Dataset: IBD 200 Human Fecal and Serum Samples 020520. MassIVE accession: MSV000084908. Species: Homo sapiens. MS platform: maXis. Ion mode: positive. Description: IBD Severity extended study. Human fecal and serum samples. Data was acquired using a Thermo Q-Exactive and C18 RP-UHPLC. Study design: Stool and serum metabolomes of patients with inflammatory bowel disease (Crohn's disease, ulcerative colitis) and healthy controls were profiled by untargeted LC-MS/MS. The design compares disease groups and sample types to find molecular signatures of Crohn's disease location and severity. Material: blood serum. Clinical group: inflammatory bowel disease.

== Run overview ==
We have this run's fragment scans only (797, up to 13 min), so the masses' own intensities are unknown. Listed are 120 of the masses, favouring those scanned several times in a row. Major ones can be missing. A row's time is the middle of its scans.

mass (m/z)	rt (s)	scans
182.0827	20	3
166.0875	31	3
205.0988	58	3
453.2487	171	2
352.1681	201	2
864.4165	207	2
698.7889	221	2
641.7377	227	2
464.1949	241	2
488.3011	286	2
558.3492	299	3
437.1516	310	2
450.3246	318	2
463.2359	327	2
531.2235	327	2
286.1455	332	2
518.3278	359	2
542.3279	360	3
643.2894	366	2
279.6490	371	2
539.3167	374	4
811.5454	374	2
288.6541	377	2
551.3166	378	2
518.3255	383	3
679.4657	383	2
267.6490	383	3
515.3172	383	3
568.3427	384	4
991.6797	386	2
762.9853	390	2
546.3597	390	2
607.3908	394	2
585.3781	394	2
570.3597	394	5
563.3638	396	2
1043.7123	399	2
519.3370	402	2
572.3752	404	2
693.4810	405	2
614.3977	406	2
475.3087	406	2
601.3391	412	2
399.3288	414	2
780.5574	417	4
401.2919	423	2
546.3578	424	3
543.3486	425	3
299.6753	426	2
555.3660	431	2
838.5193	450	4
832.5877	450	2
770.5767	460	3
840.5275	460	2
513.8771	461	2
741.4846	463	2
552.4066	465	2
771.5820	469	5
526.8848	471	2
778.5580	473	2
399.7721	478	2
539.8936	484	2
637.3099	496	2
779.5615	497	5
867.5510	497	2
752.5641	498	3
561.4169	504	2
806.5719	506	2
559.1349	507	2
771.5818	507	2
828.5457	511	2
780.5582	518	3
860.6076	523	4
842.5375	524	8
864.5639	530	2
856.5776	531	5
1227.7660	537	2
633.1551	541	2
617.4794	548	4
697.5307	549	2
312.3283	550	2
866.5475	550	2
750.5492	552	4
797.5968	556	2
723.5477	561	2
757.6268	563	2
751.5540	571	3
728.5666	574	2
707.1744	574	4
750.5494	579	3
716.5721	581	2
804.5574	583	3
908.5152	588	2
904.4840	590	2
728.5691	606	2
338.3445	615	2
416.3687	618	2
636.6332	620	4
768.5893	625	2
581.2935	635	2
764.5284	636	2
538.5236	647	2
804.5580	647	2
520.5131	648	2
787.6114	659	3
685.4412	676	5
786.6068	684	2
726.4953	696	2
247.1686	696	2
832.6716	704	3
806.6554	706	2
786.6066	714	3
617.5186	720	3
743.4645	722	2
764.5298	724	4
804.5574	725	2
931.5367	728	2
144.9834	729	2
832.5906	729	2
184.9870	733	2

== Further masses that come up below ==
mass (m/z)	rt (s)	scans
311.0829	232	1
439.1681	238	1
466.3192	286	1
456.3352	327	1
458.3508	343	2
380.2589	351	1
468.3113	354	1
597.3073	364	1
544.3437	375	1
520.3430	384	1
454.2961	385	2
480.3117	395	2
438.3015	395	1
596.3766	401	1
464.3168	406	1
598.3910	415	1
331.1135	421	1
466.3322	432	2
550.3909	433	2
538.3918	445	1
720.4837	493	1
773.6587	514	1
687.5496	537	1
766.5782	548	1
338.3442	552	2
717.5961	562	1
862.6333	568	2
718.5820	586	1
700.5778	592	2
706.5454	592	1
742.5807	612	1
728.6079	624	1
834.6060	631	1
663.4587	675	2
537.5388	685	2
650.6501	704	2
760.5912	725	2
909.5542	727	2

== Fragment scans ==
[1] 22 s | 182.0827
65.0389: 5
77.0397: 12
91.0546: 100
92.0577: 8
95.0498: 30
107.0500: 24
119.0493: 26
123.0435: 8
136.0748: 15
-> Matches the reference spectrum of Tyrosine. Formula C9H11NO3, ion [M+H]+, structure c1(CC(N)C(=O)O)ccc(O)cc1.
Peak assignments: 123.0435: C7H7O2+; 119.0493: C8H7O+; 107.0500: C7H7O+ hydroxybenzyl; 95.0498: C6H7O+ (*c1ccc(O)cc1); 91.0546: C7H7+ benzyl/tropylium; 77.0397: C6H5+ phenyl; 65.0389: C5H5+

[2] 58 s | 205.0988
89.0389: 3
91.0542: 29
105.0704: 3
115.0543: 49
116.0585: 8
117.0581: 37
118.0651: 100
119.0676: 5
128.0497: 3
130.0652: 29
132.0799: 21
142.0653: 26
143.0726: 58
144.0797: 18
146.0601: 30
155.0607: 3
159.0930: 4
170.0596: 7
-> Neutral formula C11H12N2O2 ([M+H]+); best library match Tryptophan, SMILES NC(Cc1c[nH]c2ccccc12)C(=O)O.
Peak assignments: 170.0596: C11H8NO+; 155.0607: C10H7N2+; 146.0601: C9H8NO+; 143.0726: C10H9N+•; 142.0653: C10H8N+; 130.0652: C9H8N+ indolylmethyl (quinolinium); 128.0497: C9H6N+; 118.0651: C8H8N+ (*c1c[nH]c2ccccc12); 117.0581: C8H7N+•; 115.0543: C9H7+; 105.0704: C8H9+; 91.0542: C7H7+; 89.0389: C7H5+

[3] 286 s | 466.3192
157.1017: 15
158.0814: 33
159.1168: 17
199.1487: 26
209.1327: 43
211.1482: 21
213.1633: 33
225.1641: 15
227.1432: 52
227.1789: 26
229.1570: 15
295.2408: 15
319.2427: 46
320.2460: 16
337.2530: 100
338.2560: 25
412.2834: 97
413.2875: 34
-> Neutral formula C26H43NO6 ([M+H]+); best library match glycocholic acid, SMILES CC(CCC(=O)NCC(=O)O)C1CCC2C3C(O)CC4CC(O)CCC4(C)C3CC(O)C12C.
Peak assignments: 412.2834: C23H40O6+•; 337.2530: C24H33O+; 319.2427: C24H31+; 227.1789: C17H23+; 227.1432: C16H19O+; 225.1641: C17H21+; 213.1633: C16H21+; 211.1482: C16H19+; 209.1327: C16H17+; 199.1487: C15H19+; 159.1168: C12H15+; 158.0814: C7H12NO3+ (*C(C)CCC(=O)NCC(=O)O); 157.1017: C12H13+

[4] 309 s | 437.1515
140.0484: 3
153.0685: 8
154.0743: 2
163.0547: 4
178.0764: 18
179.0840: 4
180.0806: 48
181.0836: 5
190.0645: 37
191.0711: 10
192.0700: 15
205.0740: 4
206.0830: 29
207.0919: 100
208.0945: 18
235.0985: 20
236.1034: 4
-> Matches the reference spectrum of Losartan carboxylic acid. Formula C22H21ClN6O2, ion [M+H]+, structure CCCCc1nc(Cl)c(C(=O)O)n1Cc1ccc(-c2ccccc2-c2nn[nH]n2)cc1.
Peak assignments: 235.0985: C14H11N4+ (*Cc1ccc(-c2ccccc2-c2nn[nH]n2)cc1); 207.0919: C14H11N2+; 205.0740: C8H14ClN2O2+; 192.0700: C12H13Cl+•; 190.0645: C14H8N+; 180.0806: C13H10N+; 163.0547: C13H7+; 153.0685: C6H14ClO2+; 140.0484: C4H11ClNO2+

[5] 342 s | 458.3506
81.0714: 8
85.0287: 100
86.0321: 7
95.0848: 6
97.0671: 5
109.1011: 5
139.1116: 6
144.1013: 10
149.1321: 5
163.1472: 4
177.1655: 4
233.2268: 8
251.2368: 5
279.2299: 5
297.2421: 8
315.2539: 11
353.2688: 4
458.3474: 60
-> Fragments are those of a acylcarnitine. Mass fits CAR 18:1;O2, C25H47NO6, as [M+H]+.
Peak assignments: 458.3474: C25H48NO6+ precursor; 353.2688: C21H37O4+; 315.2539: C18H35O4+; 297.2421: C18H33O3+; 251.2368: C17H31O+; 233.2268: C17H29+; 149.1321: C11H17+; 144.1013: C7H14NO2+; 139.1116: C9H15O+; 109.1011: C8H13+; 95.0848: C7H11+; 85.0287: C4H5O2+

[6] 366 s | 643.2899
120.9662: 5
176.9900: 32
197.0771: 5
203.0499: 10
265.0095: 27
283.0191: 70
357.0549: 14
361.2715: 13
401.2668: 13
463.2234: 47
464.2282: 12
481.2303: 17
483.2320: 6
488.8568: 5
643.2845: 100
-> A weak lead: LPI 20:4, C29H49O12P, [M+Na]+.
Peak assignments: 643.2845: C29H49NaO12P+ precursor; 463.2234: C23H37NaO6P+; 361.2715: C21H38NaO3+; 357.0549: C9H19NaO11P+; 283.0191: C6H13NaO9P+; 265.0095: C6H11NaO8P+

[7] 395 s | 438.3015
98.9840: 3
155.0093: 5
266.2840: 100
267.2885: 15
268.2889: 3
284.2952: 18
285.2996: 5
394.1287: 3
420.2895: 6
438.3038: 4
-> C21H44NO6P, [M+H]+: LPE O-16:1 or an isomer (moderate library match).
Peak assignments: 438.3038: C21H45NO6P+ precursor; 420.2895: C21H43NO5P+; 284.2952: C18H38NO+; 266.2840: C18H36N+; 98.9840: H4O4P+

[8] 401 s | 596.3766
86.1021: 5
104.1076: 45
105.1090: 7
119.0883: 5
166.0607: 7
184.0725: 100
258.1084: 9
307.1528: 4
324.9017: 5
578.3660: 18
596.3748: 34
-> [M+H]+ of LPC 24:6, C32H54NO7P (rule-based lipid annotation). Double-bond position and branching are not determined.
Peak assignments: 596.3748: C32H55NO7P+ precursor; 104.1076: C5H14NO+

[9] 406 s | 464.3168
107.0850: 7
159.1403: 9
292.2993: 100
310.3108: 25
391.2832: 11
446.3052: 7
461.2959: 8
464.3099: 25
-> [M+H]+ of LPE O-18:2, C23H46NO6P.
Peak assignments: 464.3099: C23H47NO6P+ precursor; 446.3052: C23H45NO5P+; 310.3108: C20H40NO+; 292.2993: C20H38N+; 107.0850: C8H11+

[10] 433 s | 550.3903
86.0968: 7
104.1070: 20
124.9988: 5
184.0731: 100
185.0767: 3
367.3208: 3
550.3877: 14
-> Lipid: LPC 20:1 (C28H56NO7P, [M+H]+). The chain is known only by its carbons and double bonds.
Peak assignments: 550.3877: C28H57NO7P+ precursor; 104.1070: C5H14NO+; 86.0968: C5H12N+

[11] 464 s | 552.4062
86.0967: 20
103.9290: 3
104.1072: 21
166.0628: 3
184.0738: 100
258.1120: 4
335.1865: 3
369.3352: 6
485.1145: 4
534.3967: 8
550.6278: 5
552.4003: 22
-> LPC 20:0, C28H58NO7P, [M+H]+; lysophosphatidylcholine by its class-specific fragments.
Peak assignments: 552.4003: C28H59NO7P+ precursor; 104.1072: C5H14NO+; 86.0967: C5H12N+

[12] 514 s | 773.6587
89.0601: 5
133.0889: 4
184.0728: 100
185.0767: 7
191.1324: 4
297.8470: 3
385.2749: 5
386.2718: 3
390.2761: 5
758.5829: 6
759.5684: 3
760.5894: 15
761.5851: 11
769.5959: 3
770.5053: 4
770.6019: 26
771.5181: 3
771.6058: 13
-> Fragments are those of a sphingomyelin. Mass fits SM 39:1;O2, C44H89N2O6P, as [M+H]+. Sum composition; the individual chains are not resolved.
Peak assignments: 390.2761: C20H41NO4P+; 385.2749: C25H37O3+

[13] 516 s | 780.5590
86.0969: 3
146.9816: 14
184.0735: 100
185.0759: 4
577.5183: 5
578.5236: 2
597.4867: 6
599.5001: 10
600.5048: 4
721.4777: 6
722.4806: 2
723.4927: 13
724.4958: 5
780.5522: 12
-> [M+H]+ of PC 36:5, C44H78NO8P.
Peak assignments: 780.5522: C44H79NO8P+ precursor; 577.5183: C37H69O4+

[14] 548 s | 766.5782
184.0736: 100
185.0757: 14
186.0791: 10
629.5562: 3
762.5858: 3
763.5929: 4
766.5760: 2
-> ether phosphatidylcholine; PC O-36:5; C44H80NO7P; [M+H]+.

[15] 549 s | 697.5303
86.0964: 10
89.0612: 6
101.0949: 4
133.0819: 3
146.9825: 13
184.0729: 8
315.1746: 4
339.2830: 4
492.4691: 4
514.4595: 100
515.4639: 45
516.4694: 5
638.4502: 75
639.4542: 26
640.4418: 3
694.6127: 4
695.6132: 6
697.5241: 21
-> [M+Na]+ of SM 32:1;O2, C37H75N2O6P.
Peak assignments: 697.5241: C37H75N2NaO6P+ precursor; 514.4595: C32H61NNaO2+; 146.9825: C2H5NaO4P+; 86.0964: C5H12N+

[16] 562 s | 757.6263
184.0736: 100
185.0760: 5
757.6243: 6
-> [M+H]+ of SM 38:2;O2, C43H85N2O6P.

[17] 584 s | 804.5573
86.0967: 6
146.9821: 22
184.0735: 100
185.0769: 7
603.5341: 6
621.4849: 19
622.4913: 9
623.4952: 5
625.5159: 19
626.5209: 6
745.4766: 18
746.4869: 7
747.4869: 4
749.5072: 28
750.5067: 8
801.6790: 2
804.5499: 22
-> [M+H]+ of PC 38:7, C46H78NO8P.
Peak assignments: 804.5499: C46H79NO8P+ precursor; 750.5067: C42H73NO8P+; 621.4849: C34H70O7P+; 603.5341: C39H71O4+; 86.0967: C5H12N+

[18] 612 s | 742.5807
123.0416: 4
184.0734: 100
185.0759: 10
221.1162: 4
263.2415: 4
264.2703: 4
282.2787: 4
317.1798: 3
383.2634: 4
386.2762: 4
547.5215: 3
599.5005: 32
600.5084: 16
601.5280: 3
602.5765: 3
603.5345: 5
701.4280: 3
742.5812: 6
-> Level 3: PC O-34:3 | C42H80NO7P | [M+H]+.
Peak assignments: 742.5812: C42H81NO7P+ precursor; 603.5345: C39H71O4+

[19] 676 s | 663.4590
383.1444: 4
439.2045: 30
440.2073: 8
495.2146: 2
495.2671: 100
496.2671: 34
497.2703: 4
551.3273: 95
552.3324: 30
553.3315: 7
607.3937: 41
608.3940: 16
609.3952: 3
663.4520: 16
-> C42H63O4P, seen as [M+H]+. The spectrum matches Tris(2,4-di-tert-butylphenyl)phosphate, CC(C)(C)c1ccc(OP(=O)(Oc2ccc(C(C)(C)C)cc2C(C)(C)C)Oc2ccc(C(C)(C)C)cc2C(C)(C)C)c(C(C)(C)C)c1 (MSI level 2). Isomers are not excluded.
Peak assignments: 663.4520: C42H64O4P+ precursor; 607.3937: C38H56O4P+; 551.3273: C34H48O4P+; 495.2671: C30H40O4P+; 439.2045: C26H32O4P+

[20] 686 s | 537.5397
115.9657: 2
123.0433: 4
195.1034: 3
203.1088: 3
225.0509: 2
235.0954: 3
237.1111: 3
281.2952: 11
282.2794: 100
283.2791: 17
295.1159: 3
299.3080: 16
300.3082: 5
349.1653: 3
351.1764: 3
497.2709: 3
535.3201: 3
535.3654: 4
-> Tentatively N-[2-(hexadecanoylamino)ethyl]hexadecanamide, CCCCCCCCCCCCCCCC(=O)NCCNC(=O)CCCCCCCCCCCCCCC or a related isomer (C34H68N2O2, [M+H]+). Likely class: Fatty Acyls. A better scan would help confirm this.
Peak assignments: 282.2794: C18H36NO+; 281.2952: C18H37N2+; 123.0433: C7H7O2+

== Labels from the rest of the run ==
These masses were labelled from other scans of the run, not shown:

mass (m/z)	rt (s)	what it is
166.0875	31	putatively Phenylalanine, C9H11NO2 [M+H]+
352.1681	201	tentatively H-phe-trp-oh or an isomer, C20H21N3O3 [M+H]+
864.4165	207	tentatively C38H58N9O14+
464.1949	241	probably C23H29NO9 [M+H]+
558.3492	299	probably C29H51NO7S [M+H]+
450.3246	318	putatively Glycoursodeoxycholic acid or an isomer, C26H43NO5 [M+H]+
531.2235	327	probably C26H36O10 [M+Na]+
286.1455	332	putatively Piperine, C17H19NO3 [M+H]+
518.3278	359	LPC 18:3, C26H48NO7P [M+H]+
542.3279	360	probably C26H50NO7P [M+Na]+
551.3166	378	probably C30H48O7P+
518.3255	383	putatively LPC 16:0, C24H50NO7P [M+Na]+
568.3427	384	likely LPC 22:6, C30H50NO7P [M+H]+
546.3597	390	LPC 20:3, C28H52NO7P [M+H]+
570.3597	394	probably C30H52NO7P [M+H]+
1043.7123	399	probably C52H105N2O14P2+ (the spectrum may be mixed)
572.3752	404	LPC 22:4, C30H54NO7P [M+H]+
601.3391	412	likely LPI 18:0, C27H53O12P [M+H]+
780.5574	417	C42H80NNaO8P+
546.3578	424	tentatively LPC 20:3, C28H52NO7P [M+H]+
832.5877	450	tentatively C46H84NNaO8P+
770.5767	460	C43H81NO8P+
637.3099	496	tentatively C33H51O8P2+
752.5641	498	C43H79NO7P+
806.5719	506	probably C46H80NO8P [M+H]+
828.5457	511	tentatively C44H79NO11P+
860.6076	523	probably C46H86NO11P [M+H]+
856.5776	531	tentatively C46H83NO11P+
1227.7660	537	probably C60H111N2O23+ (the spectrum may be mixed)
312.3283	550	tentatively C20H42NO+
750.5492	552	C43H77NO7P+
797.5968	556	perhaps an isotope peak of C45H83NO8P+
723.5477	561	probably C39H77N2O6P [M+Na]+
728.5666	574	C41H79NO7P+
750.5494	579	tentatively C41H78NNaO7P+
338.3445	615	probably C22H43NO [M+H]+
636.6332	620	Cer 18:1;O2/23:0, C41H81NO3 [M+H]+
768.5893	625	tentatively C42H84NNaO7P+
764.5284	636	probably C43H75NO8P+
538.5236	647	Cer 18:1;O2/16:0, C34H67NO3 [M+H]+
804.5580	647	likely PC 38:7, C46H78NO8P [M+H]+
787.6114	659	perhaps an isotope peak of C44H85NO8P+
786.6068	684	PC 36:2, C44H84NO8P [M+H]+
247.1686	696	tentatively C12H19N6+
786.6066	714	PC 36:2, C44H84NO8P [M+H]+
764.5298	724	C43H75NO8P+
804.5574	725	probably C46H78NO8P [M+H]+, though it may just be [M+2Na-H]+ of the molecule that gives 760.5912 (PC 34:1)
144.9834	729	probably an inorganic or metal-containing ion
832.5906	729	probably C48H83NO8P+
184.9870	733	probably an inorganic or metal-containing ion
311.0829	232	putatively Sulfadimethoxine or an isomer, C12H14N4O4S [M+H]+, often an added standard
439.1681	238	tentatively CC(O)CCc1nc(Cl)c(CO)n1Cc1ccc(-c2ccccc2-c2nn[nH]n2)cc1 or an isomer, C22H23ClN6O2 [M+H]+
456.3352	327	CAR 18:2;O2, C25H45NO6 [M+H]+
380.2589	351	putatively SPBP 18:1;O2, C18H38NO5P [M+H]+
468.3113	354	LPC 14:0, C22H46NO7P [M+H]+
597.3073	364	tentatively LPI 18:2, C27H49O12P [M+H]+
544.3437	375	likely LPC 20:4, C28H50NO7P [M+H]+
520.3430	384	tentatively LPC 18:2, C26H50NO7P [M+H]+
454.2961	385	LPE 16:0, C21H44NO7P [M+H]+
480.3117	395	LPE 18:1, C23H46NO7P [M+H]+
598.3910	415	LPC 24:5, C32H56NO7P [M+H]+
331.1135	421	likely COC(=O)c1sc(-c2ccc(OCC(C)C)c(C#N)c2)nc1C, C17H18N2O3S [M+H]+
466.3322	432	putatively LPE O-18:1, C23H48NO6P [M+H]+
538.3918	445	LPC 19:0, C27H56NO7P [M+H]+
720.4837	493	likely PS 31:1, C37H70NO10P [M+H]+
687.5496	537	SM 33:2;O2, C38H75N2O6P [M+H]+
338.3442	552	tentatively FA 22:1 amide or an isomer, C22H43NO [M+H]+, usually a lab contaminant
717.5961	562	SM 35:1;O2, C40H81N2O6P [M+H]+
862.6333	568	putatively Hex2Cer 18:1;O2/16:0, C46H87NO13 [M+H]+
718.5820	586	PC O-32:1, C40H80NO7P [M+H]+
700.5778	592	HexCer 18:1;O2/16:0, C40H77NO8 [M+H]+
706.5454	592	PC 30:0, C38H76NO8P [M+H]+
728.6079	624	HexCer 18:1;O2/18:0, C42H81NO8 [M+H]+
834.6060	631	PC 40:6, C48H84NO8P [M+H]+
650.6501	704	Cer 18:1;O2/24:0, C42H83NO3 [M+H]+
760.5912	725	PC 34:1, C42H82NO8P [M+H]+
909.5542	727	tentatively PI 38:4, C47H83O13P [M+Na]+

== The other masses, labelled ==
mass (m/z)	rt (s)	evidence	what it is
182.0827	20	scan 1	putatively Tyrosine, C9H11NO3 [M+H]+
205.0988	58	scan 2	putatively Tryptophan, C11H12N2O2 [M+H]+
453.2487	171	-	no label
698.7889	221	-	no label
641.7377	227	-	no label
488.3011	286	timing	probably [M+Na]+ of the molecule that gives 466.3192 (putatively glycocholic acid)
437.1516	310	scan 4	putatively Losartan carboxylic acid, C22H21ClN6O2 [M+H]+
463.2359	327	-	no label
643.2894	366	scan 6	tentatively LPI 20:4, C29H49O12P [M+Na]+
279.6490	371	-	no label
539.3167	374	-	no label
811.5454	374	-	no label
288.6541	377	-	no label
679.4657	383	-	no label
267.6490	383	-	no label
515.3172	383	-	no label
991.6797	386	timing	probably [2M+H]+ of the molecule that gives 518.3255 (putatively LPC 16:0)
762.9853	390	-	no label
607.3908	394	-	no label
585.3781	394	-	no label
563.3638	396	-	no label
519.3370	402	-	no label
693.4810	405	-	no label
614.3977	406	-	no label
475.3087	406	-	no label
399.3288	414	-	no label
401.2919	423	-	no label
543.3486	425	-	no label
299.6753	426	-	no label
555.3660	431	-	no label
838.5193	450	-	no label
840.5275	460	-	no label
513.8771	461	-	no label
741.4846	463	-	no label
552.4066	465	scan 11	LPC 20:0, C28H58NO7P [M+H]+
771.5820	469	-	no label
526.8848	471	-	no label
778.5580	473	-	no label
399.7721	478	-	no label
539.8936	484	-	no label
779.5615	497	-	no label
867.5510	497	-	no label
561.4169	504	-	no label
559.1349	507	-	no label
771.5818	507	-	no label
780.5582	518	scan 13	PC 36:5, C44H78NO8P [M+H]+
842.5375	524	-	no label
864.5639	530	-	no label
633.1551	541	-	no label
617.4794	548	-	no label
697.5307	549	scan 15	SM 32:1;O2, C37H75N2O6P [M+Na]+
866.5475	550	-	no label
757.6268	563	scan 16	SM 38:2;O2, C43H85N2O6P [M+H]+
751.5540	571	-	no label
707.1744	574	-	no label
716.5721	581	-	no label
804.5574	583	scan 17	PC 38:7, C46H78NO8P [M+H]+
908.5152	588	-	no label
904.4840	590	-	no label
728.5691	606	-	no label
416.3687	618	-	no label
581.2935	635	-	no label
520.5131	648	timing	probably [M+H-H2O]+ of the molecule that gives 538.5236 (Cer 18:1;O2/16:0)
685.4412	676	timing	probably [M+Na]+ of the molecule that gives 663.4587 (putatively Tris(2,4-di-tert-butylphenyl)phosphate), usually a lab contaminant
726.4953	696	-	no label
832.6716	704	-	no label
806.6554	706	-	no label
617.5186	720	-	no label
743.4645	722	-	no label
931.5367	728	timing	probably [M+2Na-H]+ of the molecule that gives 909.5542 (tentatively PI 38:4)
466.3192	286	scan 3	putatively glycocholic acid, C26H43NO6 [M+H]+
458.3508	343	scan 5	CAR 18:1;O2, C25H47NO6 [M+H]+
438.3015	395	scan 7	tentatively LPE O-16:1 or an isomer, C21H44NO6P [M+H]+
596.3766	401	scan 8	LPC 24:6, C32H54NO7P [M+H]+
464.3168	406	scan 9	LPE O-18:2, C23H46NO6P [M+H]+
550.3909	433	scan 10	LPC 20:1, C28H56NO7P [M+H]+
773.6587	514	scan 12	SM 39:1;O2, C44H89N2O6P [M+H]+
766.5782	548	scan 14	PC O-36:5, C44H80NO7P [M+H]+
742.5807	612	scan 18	PC O-34:3, C42H80NO7P [M+H]+
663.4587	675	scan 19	putatively Tris(2,4-di-tert-butylphenyl)phosphate, C42H63O4P [M+H]+, usually a lab contaminant
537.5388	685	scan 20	tentatively N-[2-(hexadecanoylamino)ethyl]hexadecanamide or an isomer, C34H68N2O2 [M+H]+, usually a lab contaminant

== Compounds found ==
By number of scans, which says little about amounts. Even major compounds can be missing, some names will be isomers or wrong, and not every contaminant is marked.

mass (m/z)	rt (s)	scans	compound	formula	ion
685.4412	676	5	putatively Tris(2,4-di-tert-butylphenyl)phosphate, usually a lab contaminant	C42H63O4P	probably [M+Na]+
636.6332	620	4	Cer 18:1;O2/23:0	C41H81NO3	[M+H]+
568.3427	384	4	likely LPC 22:6	C30H50NO7P	[M+H]+
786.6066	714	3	PC 36:2	C44H84NO8P	[M+H]+
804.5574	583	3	PC 38:7	C46H78NO8P	[M+H]+
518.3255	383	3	putatively LPC 16:0	C24H50NO7P	[M+Na]+
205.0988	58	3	putatively Tryptophan	C11H12N2O2	[M+H]+
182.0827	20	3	putatively Tyrosine	C9H11NO3	[M+H]+
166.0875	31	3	putatively Phenylalanine	C9H11NO2	[M+H]+
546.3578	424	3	tentatively LPC 20:3	C28H52NO7P	[M+H]+
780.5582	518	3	PC 36:5	C44H78NO8P	[M+H]+
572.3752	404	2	LPC 22:4	C30H54NO7P	[M+H]+
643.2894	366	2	tentatively LPI 20:4	C29H49O12P	[M+Na]+
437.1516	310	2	putatively Losartan carboxylic acid	C22H21ClN6O2	[M+H]+
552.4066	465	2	LPC 20:0	C28H58NO7P	[M+H]+
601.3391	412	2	likely LPI 18:0	C27H53O12P	[M+H]+
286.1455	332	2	putatively Piperine	C17H19NO3	[M+H]+
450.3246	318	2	putatively Glycoursodeoxycholic acid or an isomer	C26H43NO5	[M+H]+
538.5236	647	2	Cer 18:1;O2/16:0	C34H67NO3	[M+H]+
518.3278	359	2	LPC 18:3	C26H48NO7P	[M+H]+
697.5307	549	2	SM 32:1;O2	C37H75N2O6P	[M+Na]+
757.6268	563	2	SM 38:2;O2	C43H85N2O6P	[M+H]+
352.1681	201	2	tentatively H-phe-trp-oh or an isomer	C20H21N3O3	[M+H]+
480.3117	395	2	LPE 18:1	C23H46NO7P	[M+H]+
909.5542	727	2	tentatively PI 38:4	C47H83O13P	[M+Na]+
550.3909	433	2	LPC 20:1	C28H56NO7P	[M+H]+
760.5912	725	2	PC 34:1	C42H82NO8P	[M+H]+
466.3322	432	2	putatively LPE O-18:1	C23H48NO6P	[M+H]+
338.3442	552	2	tentatively FA 22:1 amide or an isomer, usually a lab contaminant	C22H43NO	[M+H]+
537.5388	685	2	tentatively N-[2-(hexadecanoylamino)ethyl]hexadecanamide or an isomer, usually a lab contaminant	C34H68N2O2	[M+H]+
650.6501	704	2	Cer 18:1;O2/24:0	C42H83NO3	[M+H]+
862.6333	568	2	putatively Hex2Cer 18:1;O2/16:0	C46H87NO13	[M+H]+
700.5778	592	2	HexCer 18:1;O2/16:0	C40H77NO8	[M+H]+
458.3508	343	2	CAR 18:1;O2	C25H47NO6	[M+H]+
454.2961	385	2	LPE 16:0	C21H44NO7P	[M+H]+
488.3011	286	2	putatively glycocholic acid	C26H43NO6	probably [M+Na]+
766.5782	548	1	PC O-36:5	C44H80NO7P	[M+H]+
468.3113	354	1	LPC 14:0	C22H46NO7P	[M+H]+
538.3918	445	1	LPC 19:0	C27H56NO7P	[M+H]+
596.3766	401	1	LPC 24:6	C32H54NO7P	[M+H]+
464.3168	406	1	LPE O-18:2	C23H46NO6P	[M+H]+
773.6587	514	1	SM 39:1;O2	C44H89N2O6P	[M+H]+
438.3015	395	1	tentatively LPE O-16:1 or an isomer	C21H44NO6P	[M+H]+
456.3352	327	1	CAR 18:2;O2	C25H45NO6	[M+H]+
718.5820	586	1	PC O-32:1	C40H80NO7P	[M+H]+
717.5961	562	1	SM 35:1;O2	C40H81N2O6P	[M+H]+
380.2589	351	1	putatively SPBP 18:1;O2	C18H38NO5P	[M+H]+
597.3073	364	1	tentatively LPI 18:2	C27H49O12P	[M+H]+
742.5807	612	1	PC O-34:3	C42H80NO7P	[M+H]+
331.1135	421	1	likely COC(=O)c1sc(-c2ccc(OCC(C)C)c(C#N)c2)nc1C	C17H18N2O3S	[M+H]+
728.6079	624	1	HexCer 18:1;O2/18:0	C42H81NO8	[M+H]+
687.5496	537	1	SM 33:2;O2	C38H75N2O6P	[M+H]+
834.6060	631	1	PC 40:6	C48H84NO8P	[M+H]+
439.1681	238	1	tentatively CC(O)CCc1nc(Cl)c(CO)n1Cc1ccc(-c2ccccc2-c2nn[nH]n2)cc1 or an isomer	C22H23ClN6O2	[M+H]+
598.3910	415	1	LPC 24:5	C32H56NO7P	[M+H]+
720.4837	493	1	likely PS 31:1	C37H70NO10P	[M+H]+
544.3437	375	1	likely LPC 20:4	C28H50NO7P	[M+H]+
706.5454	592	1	PC 30:0	C38H76NO8P	[M+H]+
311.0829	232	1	putatively Sulfadimethoxine or an isomer, often an added standard	C12H14N4O4S	[M+H]+
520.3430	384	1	tentatively LPC 18:2	C26H50NO7P	[M+H]+